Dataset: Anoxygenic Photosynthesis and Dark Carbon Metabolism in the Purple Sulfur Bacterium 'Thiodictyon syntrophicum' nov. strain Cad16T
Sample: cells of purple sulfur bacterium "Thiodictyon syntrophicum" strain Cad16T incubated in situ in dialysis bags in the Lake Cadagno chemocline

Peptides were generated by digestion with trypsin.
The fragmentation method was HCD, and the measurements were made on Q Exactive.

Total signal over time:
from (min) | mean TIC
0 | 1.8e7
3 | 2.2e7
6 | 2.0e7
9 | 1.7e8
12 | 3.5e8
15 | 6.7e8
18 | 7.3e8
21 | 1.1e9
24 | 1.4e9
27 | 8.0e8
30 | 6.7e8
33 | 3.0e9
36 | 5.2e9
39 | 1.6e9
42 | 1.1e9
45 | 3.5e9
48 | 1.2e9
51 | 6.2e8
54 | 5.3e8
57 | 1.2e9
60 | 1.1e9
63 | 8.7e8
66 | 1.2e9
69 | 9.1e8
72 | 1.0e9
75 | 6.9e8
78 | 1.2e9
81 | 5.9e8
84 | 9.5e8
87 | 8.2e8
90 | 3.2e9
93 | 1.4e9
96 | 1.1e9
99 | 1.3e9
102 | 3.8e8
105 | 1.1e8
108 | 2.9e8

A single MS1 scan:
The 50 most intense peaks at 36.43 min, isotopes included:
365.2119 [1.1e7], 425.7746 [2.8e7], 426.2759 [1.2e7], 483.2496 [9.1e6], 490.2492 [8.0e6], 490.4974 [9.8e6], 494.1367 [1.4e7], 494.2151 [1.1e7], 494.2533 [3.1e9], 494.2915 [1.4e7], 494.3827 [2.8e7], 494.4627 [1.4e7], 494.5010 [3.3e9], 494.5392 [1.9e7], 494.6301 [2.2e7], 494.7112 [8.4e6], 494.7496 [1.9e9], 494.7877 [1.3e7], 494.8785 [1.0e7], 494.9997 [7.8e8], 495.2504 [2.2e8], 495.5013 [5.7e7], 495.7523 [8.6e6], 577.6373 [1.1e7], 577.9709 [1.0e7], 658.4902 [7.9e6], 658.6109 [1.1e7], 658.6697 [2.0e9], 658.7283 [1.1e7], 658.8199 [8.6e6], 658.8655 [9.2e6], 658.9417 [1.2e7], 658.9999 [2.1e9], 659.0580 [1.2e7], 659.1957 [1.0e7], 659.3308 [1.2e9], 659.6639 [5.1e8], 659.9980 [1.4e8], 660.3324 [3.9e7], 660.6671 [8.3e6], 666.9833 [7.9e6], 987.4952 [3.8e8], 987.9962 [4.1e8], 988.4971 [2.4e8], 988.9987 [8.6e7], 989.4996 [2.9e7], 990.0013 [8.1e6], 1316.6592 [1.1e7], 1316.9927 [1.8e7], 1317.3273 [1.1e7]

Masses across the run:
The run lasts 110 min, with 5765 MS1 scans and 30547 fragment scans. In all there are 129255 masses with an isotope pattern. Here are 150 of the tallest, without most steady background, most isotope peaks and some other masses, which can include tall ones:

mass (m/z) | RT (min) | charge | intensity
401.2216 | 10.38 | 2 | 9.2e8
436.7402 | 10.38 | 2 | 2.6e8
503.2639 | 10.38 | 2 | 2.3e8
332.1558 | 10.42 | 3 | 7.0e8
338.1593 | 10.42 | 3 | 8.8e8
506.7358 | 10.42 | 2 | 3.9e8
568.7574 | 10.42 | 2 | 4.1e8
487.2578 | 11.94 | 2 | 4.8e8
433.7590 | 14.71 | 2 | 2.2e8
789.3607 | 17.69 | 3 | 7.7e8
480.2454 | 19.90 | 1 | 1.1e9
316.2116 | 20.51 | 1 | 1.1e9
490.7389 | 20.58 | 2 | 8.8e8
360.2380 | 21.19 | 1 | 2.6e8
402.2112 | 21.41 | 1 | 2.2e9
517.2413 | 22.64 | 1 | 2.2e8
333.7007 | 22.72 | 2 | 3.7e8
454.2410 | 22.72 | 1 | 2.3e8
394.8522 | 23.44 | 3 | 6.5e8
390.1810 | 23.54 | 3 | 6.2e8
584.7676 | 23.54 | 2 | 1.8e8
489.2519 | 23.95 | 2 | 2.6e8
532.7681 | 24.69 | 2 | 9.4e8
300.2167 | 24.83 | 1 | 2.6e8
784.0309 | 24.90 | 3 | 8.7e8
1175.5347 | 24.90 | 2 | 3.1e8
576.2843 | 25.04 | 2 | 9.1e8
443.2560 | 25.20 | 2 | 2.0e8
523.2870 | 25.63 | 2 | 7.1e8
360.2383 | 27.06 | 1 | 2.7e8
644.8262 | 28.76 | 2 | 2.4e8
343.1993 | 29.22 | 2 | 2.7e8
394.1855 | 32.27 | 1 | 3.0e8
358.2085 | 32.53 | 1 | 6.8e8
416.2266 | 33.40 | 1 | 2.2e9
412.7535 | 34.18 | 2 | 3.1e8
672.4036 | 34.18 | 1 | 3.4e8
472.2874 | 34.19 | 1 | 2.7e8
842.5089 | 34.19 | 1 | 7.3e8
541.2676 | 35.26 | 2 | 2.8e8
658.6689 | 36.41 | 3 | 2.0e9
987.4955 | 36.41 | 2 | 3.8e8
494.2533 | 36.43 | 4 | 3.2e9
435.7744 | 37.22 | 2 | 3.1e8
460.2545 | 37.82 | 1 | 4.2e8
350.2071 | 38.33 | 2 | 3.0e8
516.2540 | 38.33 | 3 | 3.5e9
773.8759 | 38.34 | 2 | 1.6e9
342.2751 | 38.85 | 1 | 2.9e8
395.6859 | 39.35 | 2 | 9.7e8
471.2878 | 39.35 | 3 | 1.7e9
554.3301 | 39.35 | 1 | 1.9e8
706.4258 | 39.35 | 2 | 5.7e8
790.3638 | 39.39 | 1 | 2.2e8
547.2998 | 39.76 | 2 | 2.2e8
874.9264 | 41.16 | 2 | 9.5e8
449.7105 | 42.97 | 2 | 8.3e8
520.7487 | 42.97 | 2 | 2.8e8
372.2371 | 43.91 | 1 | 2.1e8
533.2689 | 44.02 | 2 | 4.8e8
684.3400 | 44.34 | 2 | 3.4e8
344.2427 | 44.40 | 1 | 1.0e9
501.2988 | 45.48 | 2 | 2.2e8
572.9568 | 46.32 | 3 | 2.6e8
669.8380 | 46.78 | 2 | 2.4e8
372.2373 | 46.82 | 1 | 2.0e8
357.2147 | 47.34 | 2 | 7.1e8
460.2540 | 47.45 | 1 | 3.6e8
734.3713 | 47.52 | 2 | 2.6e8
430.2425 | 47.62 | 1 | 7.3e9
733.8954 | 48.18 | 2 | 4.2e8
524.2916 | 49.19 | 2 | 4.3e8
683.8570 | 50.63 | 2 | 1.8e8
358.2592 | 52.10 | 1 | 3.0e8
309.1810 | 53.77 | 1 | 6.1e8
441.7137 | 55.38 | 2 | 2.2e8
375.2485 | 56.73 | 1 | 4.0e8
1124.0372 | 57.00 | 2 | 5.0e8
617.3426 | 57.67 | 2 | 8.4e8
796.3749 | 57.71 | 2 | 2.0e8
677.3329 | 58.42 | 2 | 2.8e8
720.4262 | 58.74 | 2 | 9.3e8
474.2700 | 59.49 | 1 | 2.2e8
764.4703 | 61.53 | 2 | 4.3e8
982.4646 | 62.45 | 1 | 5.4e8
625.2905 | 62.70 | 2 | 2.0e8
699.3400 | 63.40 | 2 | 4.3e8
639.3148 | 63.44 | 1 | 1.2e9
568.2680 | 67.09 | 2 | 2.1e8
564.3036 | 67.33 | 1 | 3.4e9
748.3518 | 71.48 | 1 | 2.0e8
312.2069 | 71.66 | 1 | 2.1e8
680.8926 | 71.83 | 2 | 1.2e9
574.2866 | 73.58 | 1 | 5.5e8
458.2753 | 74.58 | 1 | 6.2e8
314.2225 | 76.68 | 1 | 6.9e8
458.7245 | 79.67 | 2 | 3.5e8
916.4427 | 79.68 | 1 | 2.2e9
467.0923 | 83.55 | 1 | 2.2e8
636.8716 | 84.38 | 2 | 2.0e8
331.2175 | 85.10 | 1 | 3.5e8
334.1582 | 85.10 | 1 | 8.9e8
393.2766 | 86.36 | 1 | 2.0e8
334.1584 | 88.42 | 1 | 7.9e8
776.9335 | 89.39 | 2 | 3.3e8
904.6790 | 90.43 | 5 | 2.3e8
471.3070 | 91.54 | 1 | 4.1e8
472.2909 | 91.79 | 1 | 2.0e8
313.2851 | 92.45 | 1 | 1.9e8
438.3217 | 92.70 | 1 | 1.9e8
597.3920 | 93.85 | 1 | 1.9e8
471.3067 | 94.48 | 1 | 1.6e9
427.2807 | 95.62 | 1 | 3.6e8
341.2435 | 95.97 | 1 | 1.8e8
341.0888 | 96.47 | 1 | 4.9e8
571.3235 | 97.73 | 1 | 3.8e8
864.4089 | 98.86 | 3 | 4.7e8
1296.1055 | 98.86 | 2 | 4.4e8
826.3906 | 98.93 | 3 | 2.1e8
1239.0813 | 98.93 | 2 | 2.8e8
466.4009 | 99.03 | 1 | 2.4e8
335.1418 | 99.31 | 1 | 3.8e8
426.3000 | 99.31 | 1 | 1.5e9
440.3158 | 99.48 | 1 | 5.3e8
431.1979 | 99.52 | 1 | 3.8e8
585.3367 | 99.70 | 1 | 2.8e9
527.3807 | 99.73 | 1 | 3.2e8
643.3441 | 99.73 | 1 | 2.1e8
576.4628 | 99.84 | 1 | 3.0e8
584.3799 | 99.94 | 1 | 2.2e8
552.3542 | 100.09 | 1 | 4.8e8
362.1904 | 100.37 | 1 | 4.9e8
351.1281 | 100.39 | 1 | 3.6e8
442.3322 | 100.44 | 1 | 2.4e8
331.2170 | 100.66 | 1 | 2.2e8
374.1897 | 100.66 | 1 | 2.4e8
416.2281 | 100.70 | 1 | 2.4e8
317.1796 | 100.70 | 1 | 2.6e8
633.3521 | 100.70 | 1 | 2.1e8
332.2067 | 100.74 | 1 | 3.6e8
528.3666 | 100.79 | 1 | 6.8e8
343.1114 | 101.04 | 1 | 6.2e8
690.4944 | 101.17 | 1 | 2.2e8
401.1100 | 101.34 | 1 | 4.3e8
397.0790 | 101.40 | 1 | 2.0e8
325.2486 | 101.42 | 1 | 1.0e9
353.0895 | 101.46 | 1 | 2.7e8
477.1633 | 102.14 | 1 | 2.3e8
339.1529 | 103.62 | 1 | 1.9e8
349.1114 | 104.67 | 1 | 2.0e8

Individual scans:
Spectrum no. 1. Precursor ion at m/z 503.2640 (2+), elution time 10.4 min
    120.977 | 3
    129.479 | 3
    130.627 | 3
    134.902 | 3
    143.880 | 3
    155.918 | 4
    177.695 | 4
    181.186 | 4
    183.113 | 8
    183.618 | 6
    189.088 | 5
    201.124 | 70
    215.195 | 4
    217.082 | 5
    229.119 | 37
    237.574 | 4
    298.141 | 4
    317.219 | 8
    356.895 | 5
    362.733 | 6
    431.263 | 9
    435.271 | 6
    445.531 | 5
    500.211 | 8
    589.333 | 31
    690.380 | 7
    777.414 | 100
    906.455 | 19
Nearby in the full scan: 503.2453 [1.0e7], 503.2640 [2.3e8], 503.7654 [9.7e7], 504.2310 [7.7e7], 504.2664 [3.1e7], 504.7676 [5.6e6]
Putative IDs: {"VESTGTGGGIK": "99%"}
From: Phosphate ABC transporter substrate-binding protein (THSYN_05760, A0A2K8U645, Candidatus Thiodictyon)
Identified fragments: 189.088 [internal ST], 201.124 [a2], 217.082 [internal ES], 229.119 [b2], 298.141 [b3-H2O], 317.219 [y3], 431.263 [y5], 589.333 [y7], 690.380 [y8], 777.414 [y9], 906.455 [y10]

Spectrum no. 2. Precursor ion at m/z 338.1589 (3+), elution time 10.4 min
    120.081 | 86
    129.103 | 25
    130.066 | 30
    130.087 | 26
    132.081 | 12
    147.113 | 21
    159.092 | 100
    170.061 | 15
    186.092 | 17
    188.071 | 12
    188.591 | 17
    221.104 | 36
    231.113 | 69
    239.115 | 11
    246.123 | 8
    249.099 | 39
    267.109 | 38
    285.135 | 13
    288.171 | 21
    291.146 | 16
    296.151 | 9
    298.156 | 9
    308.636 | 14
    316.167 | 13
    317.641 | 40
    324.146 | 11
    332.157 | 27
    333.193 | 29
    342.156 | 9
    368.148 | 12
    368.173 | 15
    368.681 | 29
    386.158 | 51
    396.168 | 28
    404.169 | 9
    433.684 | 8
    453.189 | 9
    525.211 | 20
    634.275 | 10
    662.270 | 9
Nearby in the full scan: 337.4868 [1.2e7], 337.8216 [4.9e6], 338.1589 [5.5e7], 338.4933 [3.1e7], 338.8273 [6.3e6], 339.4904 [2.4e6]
Putative IDs: {"EFHEHWK": "98%"}
From: Light-harvesting protein (THSYN_31000, A0A2K8UIG6, Candidatus Thiodictyon)
Identified fragments: 120.081 [imm F], 129.103 [y1-H2O], 130.087 [y1-NH3], 147.113 [y1], 159.092 [imm W], 239.115 [internal HE-CO], 246.123 [y5+++], 249.099 [internal HE-H2O], 267.109 [internal HE], 285.135 [internal FH], 291.146 [y4-H2O++], 296.151 [internal HW-CO], 316.167 [y2-NH3], 324.146 [internal HW], 332.157 [precursor-H2O+++], 333.193 [y2], 368.681 [y5++], 386.158 [internal HEH-H2O], 396.168 [b3-H2O], 404.169 [internal HEH], 433.684 [b6++], 453.189 [internal EHW], 525.211 [b4-H2O], 662.270 [b5-H2O]

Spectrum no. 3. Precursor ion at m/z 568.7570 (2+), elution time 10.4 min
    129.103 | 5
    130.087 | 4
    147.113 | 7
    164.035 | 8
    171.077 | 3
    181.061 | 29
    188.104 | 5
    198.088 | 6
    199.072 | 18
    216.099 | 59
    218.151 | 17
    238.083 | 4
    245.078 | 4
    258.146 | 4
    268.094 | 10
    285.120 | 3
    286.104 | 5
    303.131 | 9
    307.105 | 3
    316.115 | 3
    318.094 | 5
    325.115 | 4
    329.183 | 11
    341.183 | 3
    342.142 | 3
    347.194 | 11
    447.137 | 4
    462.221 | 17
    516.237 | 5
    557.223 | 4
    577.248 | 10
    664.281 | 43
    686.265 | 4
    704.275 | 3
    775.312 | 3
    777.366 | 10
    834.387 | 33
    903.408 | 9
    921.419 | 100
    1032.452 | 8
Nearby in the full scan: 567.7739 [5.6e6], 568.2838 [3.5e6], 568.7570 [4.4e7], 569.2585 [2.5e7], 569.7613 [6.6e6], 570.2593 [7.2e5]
Putative IDs: {"SQSGLSDDEAK": "99%"}
From: Light-harvesting protein (THSYN_31115, A0A2K8UIM8, Candidatus Thiodictyon)
Identified fragments: 129.103 [y1-H2O], 130.087 [y1-NH3], 147.113 [y1], 188.104 [a2], 198.088 [b2-H2O], 199.072 [b2-NH3], 216.099 [b2], 218.151 [y2], 245.078 [internal DE], 258.146 [internal SGL], 285.120 [b3-H2O], 286.104 [b3-NH3], 303.131 [b3], 316.115 [internal DEA], 318.094 [internal SDD], 329.183 [y3-H2O], 342.142 [b4-H2O], 347.194 [y3], 447.137 [internal SDDE], 462.221 [y4], 516.237 [y10-H2O++], 577.248 [y5], 664.281 [y6], 777.366 [y7], 834.387 [y8], 903.408 [y9-H2O], 921.419 [y9], 1032.452 [y10-NH3]

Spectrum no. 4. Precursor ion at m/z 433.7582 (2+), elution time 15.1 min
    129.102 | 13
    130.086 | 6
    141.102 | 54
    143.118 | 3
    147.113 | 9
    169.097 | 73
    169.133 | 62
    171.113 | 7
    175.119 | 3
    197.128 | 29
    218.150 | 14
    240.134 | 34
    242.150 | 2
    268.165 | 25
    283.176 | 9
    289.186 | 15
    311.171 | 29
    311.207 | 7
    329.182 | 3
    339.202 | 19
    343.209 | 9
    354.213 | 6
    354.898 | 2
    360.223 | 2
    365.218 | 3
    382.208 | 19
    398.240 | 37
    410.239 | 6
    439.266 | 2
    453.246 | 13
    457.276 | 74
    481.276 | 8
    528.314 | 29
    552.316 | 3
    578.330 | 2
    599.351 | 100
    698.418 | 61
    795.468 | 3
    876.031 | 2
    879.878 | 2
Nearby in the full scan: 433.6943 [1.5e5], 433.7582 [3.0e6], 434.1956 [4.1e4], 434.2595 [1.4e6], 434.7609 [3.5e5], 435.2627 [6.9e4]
Putative IDs: {"APVAAPAAAK": "99%"}
From: Antenna complex alpha/beta subunit domain-containing protein (THSYN_31120, A0A2K8UJJ5, Candidatus Thiodictyon)
Identified fragments: 129.102 [y1-H2O], 130.086 [y1-NH3], 141.102 [a2], 143.118 [internal VA-CO], 147.113 [y1], 169.097 [b2], 169.133 [internal PV-CO], 171.113 [internal VA], 197.128 [internal PV], 218.150 [y2], 240.134 [internal AAP], 242.150 [internal VAA], 268.165 [b3], 289.186 [y3], 311.171 [internal AAPA], 311.207 [a4], 339.202 [b4], 360.223 [y4], 398.240 [y9++], 410.239 [b5], 457.276 [y5], 528.314 [y6], 578.330 [b7], 599.351 [y7], 698.418 [y8], 795.468 [y9]

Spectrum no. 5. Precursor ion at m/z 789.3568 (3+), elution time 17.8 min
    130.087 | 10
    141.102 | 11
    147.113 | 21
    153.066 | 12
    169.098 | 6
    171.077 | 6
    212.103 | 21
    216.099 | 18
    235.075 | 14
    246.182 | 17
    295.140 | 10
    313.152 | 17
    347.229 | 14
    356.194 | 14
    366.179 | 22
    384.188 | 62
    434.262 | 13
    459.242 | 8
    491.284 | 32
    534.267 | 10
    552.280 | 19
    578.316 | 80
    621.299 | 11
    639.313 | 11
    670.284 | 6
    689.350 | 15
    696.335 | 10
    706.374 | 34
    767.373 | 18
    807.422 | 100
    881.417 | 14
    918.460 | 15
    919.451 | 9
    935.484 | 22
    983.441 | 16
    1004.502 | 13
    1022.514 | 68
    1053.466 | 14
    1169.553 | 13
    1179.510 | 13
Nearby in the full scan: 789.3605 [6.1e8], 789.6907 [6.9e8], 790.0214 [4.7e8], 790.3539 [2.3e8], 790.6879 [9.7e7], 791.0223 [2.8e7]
Putative IDs: {"APNTPASGANGDGSM[+15.9949]SQTQSGSTVK": "99%"}
From: Protease 1 (P15636, Achromobacter lyticus), a common contaminant
Identified fragments: 130.087 [y1-NH3], 141.102 [a2], 147.113 [y1], 169.098 [b2], 212.103 [internal PN], 216.099 [internal NT], 235.075 [internal SM[+15.9949]], 246.182 [y2], 295.140 [internal PNT-H2O], 313.152 [internal PNT], 347.229 [y3], 356.194 [a4], 366.179 [b4-H2O], 384.188 [b4], 434.262 [y4], 459.242 [y9-H2O++], 491.284 [y5], 534.267 [b6-H2O], 552.280 [b6], 578.316 [y6], 621.299 [b7-H2O], 639.313 [b7], 689.350 [y7-NH3], 696.335 [b8], 706.374 [y7], 767.373 [b9], 807.422 [y8], 881.417 [b10], 918.460 [y9-NH3], 935.484 [y9], 1004.502 [y10-H2O], 1022.514 [y10], 1053.466 [b12], 1169.553 [y11], 1179.510 [b14-H2O]

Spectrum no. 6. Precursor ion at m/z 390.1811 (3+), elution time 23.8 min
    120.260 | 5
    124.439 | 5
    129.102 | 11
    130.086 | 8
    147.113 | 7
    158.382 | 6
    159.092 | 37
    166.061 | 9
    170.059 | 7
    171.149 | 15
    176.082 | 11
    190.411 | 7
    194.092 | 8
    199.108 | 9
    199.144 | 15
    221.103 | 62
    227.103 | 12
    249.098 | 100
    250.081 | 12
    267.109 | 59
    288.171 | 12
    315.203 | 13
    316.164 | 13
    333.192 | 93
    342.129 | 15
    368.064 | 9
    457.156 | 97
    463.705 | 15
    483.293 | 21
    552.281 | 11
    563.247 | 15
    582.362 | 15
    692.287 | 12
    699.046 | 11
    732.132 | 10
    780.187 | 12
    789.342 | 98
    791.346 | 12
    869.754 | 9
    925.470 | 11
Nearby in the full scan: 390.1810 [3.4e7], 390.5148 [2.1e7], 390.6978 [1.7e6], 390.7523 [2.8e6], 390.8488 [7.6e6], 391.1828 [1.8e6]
Putative IDs: {"IEHPEDDWK": "99%"}
From: Light-harvesting protein (THSYN_31005, A0A2K8UIK7, Candidatus Thiodictyon)
Identified fragments: 129.102 [y1-H2O], 130.086 [y1-NH3], 147.113 [y1], 159.092 [imm W], 316.164 [y2-NH3], 333.192 [y2], 342.129 [internal PED], 457.156 [internal PEDD], 463.705 [y7++], 563.247 [y4], 692.287 [y5], 789.342 [y6]

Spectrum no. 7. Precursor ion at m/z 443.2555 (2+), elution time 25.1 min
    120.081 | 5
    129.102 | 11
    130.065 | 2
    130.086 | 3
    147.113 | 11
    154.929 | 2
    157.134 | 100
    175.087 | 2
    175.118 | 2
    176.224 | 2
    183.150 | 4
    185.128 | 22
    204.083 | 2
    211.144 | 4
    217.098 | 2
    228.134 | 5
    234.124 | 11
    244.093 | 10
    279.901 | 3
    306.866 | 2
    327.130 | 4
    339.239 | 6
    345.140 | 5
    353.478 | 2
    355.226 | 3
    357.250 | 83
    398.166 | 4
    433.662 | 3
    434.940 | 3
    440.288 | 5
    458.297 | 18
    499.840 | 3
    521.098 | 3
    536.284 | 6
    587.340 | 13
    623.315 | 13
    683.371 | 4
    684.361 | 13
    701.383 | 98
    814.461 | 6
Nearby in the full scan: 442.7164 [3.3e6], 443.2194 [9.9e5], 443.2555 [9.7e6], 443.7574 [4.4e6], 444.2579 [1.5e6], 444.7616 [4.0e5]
Putative IDs: {"ALNETPLK": "99%"}
From: RNA-binding protein (THSYN_07605, A0A2K8U601, Candidatus Thiodictyon)
Identified fragments: 129.102 [y1-H2O], 130.086 [y1-NH3], 147.113 [y1], 157.134 [a2], 183.150 [internal PL-CO], 185.128 [b2], 211.144 [internal PL], 228.134 [internal LN], 244.093 [internal NE], 327.130 [internal NET-H2O], 339.239 [y3-H2O], 345.140 [internal NET], 357.250 [y3], 440.288 [y4-H2O], 458.297 [y4], 587.340 [y5], 683.371 [y6-H2O], 684.361 [y6-NH3], 701.383 [y6], 814.461 [y7]

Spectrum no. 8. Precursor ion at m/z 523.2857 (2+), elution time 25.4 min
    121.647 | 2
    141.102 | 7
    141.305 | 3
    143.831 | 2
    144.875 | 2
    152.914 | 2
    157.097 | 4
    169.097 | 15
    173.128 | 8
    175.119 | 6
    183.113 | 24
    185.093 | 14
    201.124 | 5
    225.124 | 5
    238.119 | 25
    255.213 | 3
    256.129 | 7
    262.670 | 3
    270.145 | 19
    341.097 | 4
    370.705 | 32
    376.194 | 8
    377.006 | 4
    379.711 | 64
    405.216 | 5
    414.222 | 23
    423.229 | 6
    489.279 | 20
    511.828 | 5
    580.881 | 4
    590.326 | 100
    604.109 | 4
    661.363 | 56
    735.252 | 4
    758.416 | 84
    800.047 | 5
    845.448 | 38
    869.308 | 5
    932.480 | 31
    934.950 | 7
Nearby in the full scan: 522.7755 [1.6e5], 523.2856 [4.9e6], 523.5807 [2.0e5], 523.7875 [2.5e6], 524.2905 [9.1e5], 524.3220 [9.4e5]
Putative IDs: {"LSSPATLNSR": "99%"}
From: Trypsin (P00761, Sus scrofa), a common contaminant
Identified fragments: 141.102 [internal PA-CO], 157.097 [internal SP-CO], 169.097 [internal PA], 173.128 [a2], 175.119 [y1], 183.113 [b2-H2O], 185.093 [internal SP], 201.124 [b2], 238.119 [internal SPA-H2O], 256.129 [internal SPA], 270.145 [b3-H2O], 370.705 [y7-H2O++], 376.194 [y3], 379.711 [y7++], 414.222 [y8-H2O++], 423.229 [y8++], 489.279 [y4], 590.326 [y5], 661.363 [y6], 758.416 [y7], 845.448 [y8], 932.480 [y9]

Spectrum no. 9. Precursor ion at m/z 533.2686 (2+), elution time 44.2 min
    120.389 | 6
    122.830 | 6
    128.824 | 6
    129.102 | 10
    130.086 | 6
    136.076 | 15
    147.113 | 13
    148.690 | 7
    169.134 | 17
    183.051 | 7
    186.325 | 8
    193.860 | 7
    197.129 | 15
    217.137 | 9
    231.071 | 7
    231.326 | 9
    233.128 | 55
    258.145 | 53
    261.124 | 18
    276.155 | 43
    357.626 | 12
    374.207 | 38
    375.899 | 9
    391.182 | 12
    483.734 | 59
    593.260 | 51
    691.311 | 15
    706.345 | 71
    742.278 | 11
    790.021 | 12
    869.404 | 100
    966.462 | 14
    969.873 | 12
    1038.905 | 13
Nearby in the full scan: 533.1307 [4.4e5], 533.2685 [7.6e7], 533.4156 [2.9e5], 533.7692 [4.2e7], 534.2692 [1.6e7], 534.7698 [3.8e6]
Putative IDs: {"VPYLMADEK": "99%"}
From: Light-harvesting protein (THSYN_31040, A0A2K8UIF9, Candidatus Thiodictyon)
Identified fragments: 129.102 [y1-H2O], 130.086 [y1-NH3], 136.076 [imm Y], 147.113 [y1], 169.134 [a2], 197.129 [b2], 233.128 [internal PY-CO], 258.145 [y2-H2O], 261.124 [internal PY], 276.155 [y2], 374.207 [internal PYL], 391.182 [y3], 483.734 [y8++], 593.260 [y5], 691.311 [internal PYLMAD], 706.345 [y6], 869.404 [y7], 966.462 [y8]

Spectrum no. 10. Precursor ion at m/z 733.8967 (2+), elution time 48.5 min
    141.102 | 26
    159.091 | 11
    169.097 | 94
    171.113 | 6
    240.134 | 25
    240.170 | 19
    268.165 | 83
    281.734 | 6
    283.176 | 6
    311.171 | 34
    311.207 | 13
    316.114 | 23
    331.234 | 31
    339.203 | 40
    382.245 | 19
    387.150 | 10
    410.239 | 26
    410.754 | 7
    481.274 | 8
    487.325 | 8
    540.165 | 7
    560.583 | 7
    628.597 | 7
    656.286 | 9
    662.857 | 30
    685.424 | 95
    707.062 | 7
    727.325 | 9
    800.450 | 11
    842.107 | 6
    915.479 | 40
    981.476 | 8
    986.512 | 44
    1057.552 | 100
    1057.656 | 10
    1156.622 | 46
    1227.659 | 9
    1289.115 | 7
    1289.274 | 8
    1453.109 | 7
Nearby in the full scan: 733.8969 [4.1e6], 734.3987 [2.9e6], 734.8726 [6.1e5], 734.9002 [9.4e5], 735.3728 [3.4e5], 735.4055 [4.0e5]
Putative IDs: {"AAPAVAADDPTGVALK": "99%"}
From: High-potential iron-sulfur protein (THSYN_25970, A0A2K8UFY3, Candidatus Thiodictyon)
Identified fragments: 141.102 [internal AP-CO], 169.097 [internal AP], 171.113 [internal AV], 240.134 [b3], 268.165 [internal PAV], 283.176 [a4], 311.171 [b4], 331.234 [y3], 339.203 [internal APAV], 382.245 [a5], 410.239 [b5], 481.274 [b6], 487.325 [y5], 662.857 [y14++], 685.424 [y7], 800.450 [y8], 915.479 [y9], 986.512 [y10], 1057.552 [y11], 1156.622 [y12], 1227.659 [y13]

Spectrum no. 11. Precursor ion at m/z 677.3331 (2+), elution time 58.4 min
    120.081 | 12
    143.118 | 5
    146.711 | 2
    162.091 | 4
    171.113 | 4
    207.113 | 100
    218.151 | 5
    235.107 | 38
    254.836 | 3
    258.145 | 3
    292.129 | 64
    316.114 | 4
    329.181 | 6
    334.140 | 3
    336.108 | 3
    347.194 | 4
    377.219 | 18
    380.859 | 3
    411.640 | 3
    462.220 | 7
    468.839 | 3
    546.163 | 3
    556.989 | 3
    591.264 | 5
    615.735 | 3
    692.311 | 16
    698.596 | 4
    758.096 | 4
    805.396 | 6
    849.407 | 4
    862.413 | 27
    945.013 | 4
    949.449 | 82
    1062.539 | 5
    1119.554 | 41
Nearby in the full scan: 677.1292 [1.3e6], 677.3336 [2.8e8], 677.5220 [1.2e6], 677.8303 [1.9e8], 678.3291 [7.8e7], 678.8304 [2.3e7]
Putative IDs: {"SFGLSGLTEDEAK": "99%"}
From: Light-harvesting protein (THSYN_31140, A0A2K8UJN5, Candidatus Thiodictyon)
Identified fragments: 120.081 [imm F], 143.118 [internal GL-CO], 171.113 [internal GL], 207.113 [a2], 218.151 [y2], 235.107 [b2], 258.145 [internal GLS], 292.129 [b3], 316.114 [internal DEA], 329.181 [y3-H2O], 347.194 [y3], 462.220 [y4], 591.264 [y5], 692.311 [y6], 805.396 [y7], 862.413 [y8], 949.449 [y9], 1062.539 [y10], 1119.554 [y11]

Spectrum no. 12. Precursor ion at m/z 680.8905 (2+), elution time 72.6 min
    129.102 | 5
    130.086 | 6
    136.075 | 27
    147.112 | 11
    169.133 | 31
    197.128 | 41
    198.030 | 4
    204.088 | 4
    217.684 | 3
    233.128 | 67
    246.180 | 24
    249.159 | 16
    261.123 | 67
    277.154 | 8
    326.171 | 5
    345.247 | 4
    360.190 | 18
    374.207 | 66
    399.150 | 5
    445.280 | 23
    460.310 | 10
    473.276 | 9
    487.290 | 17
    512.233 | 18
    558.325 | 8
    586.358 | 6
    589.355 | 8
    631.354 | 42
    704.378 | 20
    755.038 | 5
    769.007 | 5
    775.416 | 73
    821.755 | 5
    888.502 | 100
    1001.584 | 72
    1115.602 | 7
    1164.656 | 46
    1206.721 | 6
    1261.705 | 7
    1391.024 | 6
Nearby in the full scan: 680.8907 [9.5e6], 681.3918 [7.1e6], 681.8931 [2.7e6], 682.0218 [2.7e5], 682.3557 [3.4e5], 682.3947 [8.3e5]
Putative IDs: {"VPYLLADETIVK": "99%"}
From: Light-harvesting protein (THSYN_30995, A0A2K8UII6, Candidatus Thiodictyon)
Identified fragments: 129.102 [y1-H2O], 130.086 [y1-NH3], 136.075 [imm Y], 147.112 [y1], 169.133 [a2], 197.128 [b2], 233.128 [internal PY-CO], 246.180 [y2], 249.159 [internal YL-CO], 261.123 [internal PY], 277.154 [internal YL], 360.190 [b3], 374.207 [internal PYL], 445.280 [a4], 460.310 [y4], 473.276 [b4], 487.290 [internal PYLL], 558.325 [internal PYLLA], 586.358 [b5], 589.355 [y5], 631.354 [y11++], 704.378 [y6], 775.416 [y7], 888.502 [y8], 1001.584 [y9], 1115.602 [b10], 1164.656 [y10], 1261.705 [y11]

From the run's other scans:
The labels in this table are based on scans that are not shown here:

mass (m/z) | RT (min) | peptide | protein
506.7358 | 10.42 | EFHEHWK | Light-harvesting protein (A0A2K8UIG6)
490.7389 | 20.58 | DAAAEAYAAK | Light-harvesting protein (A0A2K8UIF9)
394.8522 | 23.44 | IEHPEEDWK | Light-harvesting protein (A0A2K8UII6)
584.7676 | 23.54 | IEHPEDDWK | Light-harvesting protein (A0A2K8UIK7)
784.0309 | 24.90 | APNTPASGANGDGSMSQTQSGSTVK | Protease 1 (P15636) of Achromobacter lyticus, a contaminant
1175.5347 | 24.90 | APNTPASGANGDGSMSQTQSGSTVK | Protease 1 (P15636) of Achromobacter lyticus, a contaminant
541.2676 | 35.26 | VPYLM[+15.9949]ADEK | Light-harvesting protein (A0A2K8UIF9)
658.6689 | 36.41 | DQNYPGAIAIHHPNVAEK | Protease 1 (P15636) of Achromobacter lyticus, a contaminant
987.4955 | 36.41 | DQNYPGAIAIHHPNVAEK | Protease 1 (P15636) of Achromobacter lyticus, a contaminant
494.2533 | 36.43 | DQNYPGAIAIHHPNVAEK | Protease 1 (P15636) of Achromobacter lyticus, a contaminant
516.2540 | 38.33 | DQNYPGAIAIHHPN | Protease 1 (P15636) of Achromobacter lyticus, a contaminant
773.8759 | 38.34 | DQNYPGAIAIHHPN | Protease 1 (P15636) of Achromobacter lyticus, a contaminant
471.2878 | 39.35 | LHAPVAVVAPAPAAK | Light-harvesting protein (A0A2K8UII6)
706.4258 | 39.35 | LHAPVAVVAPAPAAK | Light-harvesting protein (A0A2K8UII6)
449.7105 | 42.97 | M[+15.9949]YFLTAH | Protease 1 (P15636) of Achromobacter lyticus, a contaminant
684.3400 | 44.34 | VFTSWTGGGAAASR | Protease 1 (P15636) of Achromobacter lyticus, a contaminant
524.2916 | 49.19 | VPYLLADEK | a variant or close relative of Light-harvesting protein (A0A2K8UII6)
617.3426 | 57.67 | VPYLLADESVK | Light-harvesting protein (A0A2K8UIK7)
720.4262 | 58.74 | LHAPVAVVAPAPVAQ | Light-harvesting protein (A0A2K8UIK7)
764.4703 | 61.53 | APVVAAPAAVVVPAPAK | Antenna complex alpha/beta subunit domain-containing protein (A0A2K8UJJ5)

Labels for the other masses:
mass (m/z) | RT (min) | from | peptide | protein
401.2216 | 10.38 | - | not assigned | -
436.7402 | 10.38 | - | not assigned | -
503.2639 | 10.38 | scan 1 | VESTGTGGGIK | Phosphate ABC transporter substrate-binding protein (A0A2K8U645)
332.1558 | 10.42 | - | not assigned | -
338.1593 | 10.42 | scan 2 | EFHEHWK | Light-harvesting protein (A0A2K8UIG6)
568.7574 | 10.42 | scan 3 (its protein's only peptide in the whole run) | SQSGLSDDEAK | Light-harvesting protein (A0A2K8UIM8) (rests on one peptide)
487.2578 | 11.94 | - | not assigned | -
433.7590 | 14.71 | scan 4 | APVAAPAAAK | Antenna complex alpha/beta subunit domain-containing protein (A0A2K8UJJ5)
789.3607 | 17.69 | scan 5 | APNTPASGANGDGSM[+15.9949]SQTQSGSTVK | Protease 1 (P15636) of Achromobacter lyticus, a contaminant
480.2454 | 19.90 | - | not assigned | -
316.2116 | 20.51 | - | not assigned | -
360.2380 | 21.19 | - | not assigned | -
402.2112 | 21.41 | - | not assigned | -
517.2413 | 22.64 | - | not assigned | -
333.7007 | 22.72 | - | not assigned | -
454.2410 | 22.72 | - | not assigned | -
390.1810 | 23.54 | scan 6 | IEHPEDDWK | Light-harvesting protein (A0A2K8UIK7)
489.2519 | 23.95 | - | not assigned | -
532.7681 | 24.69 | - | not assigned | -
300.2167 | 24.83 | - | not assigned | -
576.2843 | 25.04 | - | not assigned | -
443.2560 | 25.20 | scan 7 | ALNETPLK | RNA-binding protein (A0A2K8U601)
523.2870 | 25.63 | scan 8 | LSSPATLNSR | Trypsin (P00761) of Sus scrofa, a contaminant
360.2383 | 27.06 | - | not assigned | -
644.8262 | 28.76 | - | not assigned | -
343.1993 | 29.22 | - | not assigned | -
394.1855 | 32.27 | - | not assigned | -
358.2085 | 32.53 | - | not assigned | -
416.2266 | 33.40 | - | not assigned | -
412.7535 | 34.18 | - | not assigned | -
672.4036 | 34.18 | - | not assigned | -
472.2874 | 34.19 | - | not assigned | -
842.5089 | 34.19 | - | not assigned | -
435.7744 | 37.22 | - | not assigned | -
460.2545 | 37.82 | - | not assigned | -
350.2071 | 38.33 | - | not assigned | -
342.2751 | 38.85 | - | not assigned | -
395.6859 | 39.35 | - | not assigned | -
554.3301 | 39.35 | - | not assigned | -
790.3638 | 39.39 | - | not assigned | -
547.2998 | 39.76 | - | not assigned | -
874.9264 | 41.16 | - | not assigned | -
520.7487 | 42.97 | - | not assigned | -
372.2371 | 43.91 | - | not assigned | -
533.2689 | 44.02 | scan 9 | VPYLMADEK | Light-harvesting protein (A0A2K8UIF9)
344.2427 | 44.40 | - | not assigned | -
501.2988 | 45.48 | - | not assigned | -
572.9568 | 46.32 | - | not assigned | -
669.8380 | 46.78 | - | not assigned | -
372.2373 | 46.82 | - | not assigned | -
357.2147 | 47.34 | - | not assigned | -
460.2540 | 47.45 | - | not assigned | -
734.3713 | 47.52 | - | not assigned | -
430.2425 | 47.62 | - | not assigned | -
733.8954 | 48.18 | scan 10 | AAPAVAADDPTGVALK | High-potential iron-sulfur protein (A0A2K8UFY3)
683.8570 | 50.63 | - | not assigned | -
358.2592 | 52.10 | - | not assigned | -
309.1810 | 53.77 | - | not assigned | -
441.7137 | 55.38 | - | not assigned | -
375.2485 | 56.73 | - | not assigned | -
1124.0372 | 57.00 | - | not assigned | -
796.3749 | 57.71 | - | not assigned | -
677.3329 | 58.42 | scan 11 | SFGLSGLTEDEAK | Light-harvesting protein (A0A2K8UJN5)
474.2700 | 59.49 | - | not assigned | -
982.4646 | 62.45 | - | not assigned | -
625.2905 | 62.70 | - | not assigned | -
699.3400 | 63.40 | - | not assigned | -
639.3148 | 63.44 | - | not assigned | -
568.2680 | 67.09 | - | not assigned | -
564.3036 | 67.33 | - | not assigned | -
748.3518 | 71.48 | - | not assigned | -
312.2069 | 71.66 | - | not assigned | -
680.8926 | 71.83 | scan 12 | VPYLLADETIVK | Light-harvesting protein (A0A2K8UII6)
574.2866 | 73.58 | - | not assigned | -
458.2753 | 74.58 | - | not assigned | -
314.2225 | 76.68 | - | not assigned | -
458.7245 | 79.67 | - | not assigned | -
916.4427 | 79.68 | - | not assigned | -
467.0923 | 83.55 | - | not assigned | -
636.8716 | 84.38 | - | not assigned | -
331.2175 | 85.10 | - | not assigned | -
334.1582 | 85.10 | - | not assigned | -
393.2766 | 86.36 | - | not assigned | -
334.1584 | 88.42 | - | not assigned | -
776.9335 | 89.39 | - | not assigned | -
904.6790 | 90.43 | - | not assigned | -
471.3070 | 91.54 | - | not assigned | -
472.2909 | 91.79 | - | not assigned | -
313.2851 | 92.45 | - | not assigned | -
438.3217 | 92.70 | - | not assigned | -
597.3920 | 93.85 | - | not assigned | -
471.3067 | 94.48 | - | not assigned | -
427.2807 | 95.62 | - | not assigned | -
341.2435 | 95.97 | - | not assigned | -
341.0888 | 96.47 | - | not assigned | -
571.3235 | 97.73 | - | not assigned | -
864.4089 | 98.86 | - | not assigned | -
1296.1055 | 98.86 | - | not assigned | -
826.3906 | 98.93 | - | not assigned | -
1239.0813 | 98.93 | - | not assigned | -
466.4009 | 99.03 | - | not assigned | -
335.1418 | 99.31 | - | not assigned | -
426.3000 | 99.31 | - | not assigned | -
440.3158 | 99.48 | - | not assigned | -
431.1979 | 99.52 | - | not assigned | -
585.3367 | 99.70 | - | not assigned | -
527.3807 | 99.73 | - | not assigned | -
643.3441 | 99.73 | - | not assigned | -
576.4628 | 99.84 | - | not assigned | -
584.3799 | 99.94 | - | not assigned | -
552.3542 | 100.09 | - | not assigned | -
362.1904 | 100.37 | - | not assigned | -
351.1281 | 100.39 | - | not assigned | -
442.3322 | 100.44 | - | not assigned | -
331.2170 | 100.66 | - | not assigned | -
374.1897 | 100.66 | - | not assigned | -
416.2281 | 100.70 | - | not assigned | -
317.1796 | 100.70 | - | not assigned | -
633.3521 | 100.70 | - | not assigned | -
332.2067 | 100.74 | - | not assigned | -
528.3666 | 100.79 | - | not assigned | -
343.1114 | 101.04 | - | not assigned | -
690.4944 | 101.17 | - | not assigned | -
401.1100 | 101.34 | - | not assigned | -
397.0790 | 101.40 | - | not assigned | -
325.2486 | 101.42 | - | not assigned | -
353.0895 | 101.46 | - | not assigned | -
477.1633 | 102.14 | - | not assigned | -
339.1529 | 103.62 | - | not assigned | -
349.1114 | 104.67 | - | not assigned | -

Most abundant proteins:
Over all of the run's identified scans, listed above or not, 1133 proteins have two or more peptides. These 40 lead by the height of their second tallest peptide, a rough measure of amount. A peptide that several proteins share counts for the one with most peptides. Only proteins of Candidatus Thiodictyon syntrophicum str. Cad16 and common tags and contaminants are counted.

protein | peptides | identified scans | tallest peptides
Protease 1 (P15636, Achromobacter lyticus), a common contaminant | 60 | 250 | 3.5e9 3.2e9 8.7e8
Light-harvesting protein (THSYN_30995, A0A2K8UII6, Candidatus Thiodictyon) | 18 | 66 | 1.7e9 1.2e9 6.5e8
Light-harvesting protein (THSYN_31005, A0A2K8UIK7, Candidatus Thiodictyon) | 6 | 33 | 9.3e8 8.4e8 6.2e8
Trypsin (P00761, Sus scrofa), a common contaminant | 13 | 48 | 4.4e9 7.1e8 1.4e8
Light-harvesting protein (THSYN_31040, A0A2K8UIF9, Candidatus Thiodictyon) | 4 | 33 | 8.8e8 4.8e8 7.0e7
Antenna complex alpha/beta subunit domain-containing protein (THSYN_31120, A0A2K8UJJ5, Candidatus Thiodictyon) | 13 | 27 | 4.3e8 3.1e8 2.2e8
Light-harvesting protein (THSYN_31000, A0A2K8UIG6, Candidatus Thiodictyon) | 7 | 32 | 8.8e8 1.5e8 1.2e7
Uncharacterized protein (THSYN_28855, A0A2K8UG91, Candidatus Thiodictyon) | 14 | 53 | 1.2e8 1.1e8 8.4e7
Phasin domain-containing protein (THSYN_06765, A0A2K8U534, Candidatus Thiodictyon) | 11 | 35 | 1.2e8 1.1e8 8.4e7
Keratin, type II cytoskeletal 1 (KRT1, P04264, Homo sapiens), a common contaminant | 38 | 76 | 1.6e8 1.0e8 7.6e7
Uncharacterized protein (THSYN_18700, A0A2K8UB13, Candidatus Thiodictyon) | 18 | 49 | 1.6e8 1.0e8 8.8e7
Cold-shock protein (THSYN_07730, A0A2K8U5J0, Candidatus Thiodictyon) | 5 | 13 | 1.5e8 1.0e8 7.1e7
Histidine kinase (THSYN_07935, A0A2K8U5M2, Candidatus Thiodictyon) | 10 | 23 | 1.0e8 9.6e7 3.8e7
Phosphate ABC transporter substrate-binding protein (THSYN_05760, A0A2K8U645, Candidatus Thiodictyon) | 18 | 37 | 2.3e8 9.1e7 7.9e7
Co-chaperonin GroES (groES, A0A2K8U4N1, Candidatus Thiodictyon) | 5 | 11 | 1.1e8 8.9e7 8.3e7
RNA-binding protein (THSYN_07605, A0A2K8U601, Candidatus Thiodictyon) | 5 | 17 | 2.0e8 8.6e7 6.0e7
H-NS histone family protein (THSYN_07595, A0A2K8U5J4, Candidatus Thiodictyon) | 11 | 41 | 8.3e7 8.1e7 7.8e7
Pyruvate, phosphate dikinase (THSYN_04510, A0A2K8U4G1, Candidatus Thiodictyon) | 54 | 132 | 1.2e8 7.4e7 7.2e7
Uncharacterized protein (THSYN_03460, A0A2K8U3F3, Candidatus Thiodictyon) | 16 | 27 | 1.1e8 7.4e7 6.8e7
Ribulose bisphosphate carboxylase (cbbM, H9ZYN0, Candidatus Thiodictyon) | 25 | 59 | 7.9e7 6.9e7 5.3e7
Keratin, type I cytoskeletal 10 (KRT10, P13645, Homo sapiens), a common contaminant | 29 | 69 | 7.7e7 6.8e7 6.3e7
Large ribosomal subunit protein bL12 (rplL, A0A2K8U4J3, Candidatus Thiodictyon) | 4 | 8 | 9.0e7 6.3e7 4.1e7
Ketoreductase domain-containing protein (THSYN_19515, A0A2K8UBJ6, Candidatus Thiodictyon) | 19 | 31 | 7.3e7 6.0e7 3.3e7
Chaperonin GroEL (groEL, A0A2K8UEQ2, Candidatus Thiodictyon) | 35 | 81 | 6.8e7 5.9e7 5.7e7
OmpA-like domain-containing protein (THSYN_05430, A0A2K8U4C5, Candidatus Thiodictyon) | 20 | 39 | 7.3e7 5.8e7 4.3e7
Chaperonin GroEL (groEL, A0A2K8U353, Candidatus Thiodictyon) | 23 | 58 | 8.4e7 5.1e7 4.4e7
Porin domain-containing protein (THSYN_28225, A0A2K8UHC5, Candidatus Thiodictyon) | 22 | 57 | 5.8e7 5.1e7 3.9e7
ATP synthase subunit beta (atpD, A0A2K8UHI3, Candidatus Thiodictyon) | 30 | 60 | 5.1e7 4.8e7 2.9e7
K(+)-insensitive pyrophosphate-energized proton pump (hppA, A0A2K8U2T9, Candidatus Thiodictyon) | 15 | 32 | 6.0e7 4.4e7 4.0e7
Glyceraldehyde-3-phosphate dehydrogenase (THSYN_04820, A0A2K8U5N0, Candidatus Thiodictyon) | 13 | 26 | 5.8e7 4.3e7 3.8e7
Fructose-1,6-bisphosphate aldolase (THSYN_04835, A0A2K8U429, Candidatus Thiodictyon) | 19 | 52 | 6.2e7 4.2e7 4.1e7
Elongation factor Tu (tuf, A0A2K8UDK2, Candidatus Thiodictyon) | 18 | 53 | 9.6e7 4.1e7 2.8e7
Acetyl-coenzyme A synthetase (acsA, A0A2K8UFN0, Candidatus Thiodictyon) | 26 | 54 | 4.2e7 4.0e7 3.3e7
Sulfurtransferase (THSYN_22520, A0A2K8UCX9, Candidatus Thiodictyon) | 5 | 19 | 4.9e7 4.0e7 3.6e7
Adenylyl-sulfate reductase subunit alpha (THSYN_16400, A0A2K8UBE1, Candidatus Thiodictyon) | 29 | 59 | 4.0e7 3.8e7 3.4e7
Keratin, type II cytoskeletal 2 epidermal (KRT2, P35908, Homo sapiens), a common contaminant | 29 | 48 | 7.1e7 3.8e7 3.8e7
Photosynthetic reaction center subunit H (THSYN_31405, A0A2K8UJT6, Candidatus Thiodictyon) | 14 | 25 | 4.5e7 3.8e7 3.7e7
ATP synthase subunit alpha (atpA, A0A2K8UG47, Candidatus Thiodictyon) | 22 | 40 | 4.6e7 3.7e7 3.2e7
Isocitrate lyase (THSYN_16275, A0A2K8UAA6, Candidatus Thiodictyon) | 12 | 22 | 3.9e7 3.6e7 3.6e7
Adenylyl-sulfate reductase subunit beta (THSYN_16395, A0A2K8U9W0, Candidatus Thiodictyon) | 7 | 17 | 7.8e7 3.6e7 1.5e7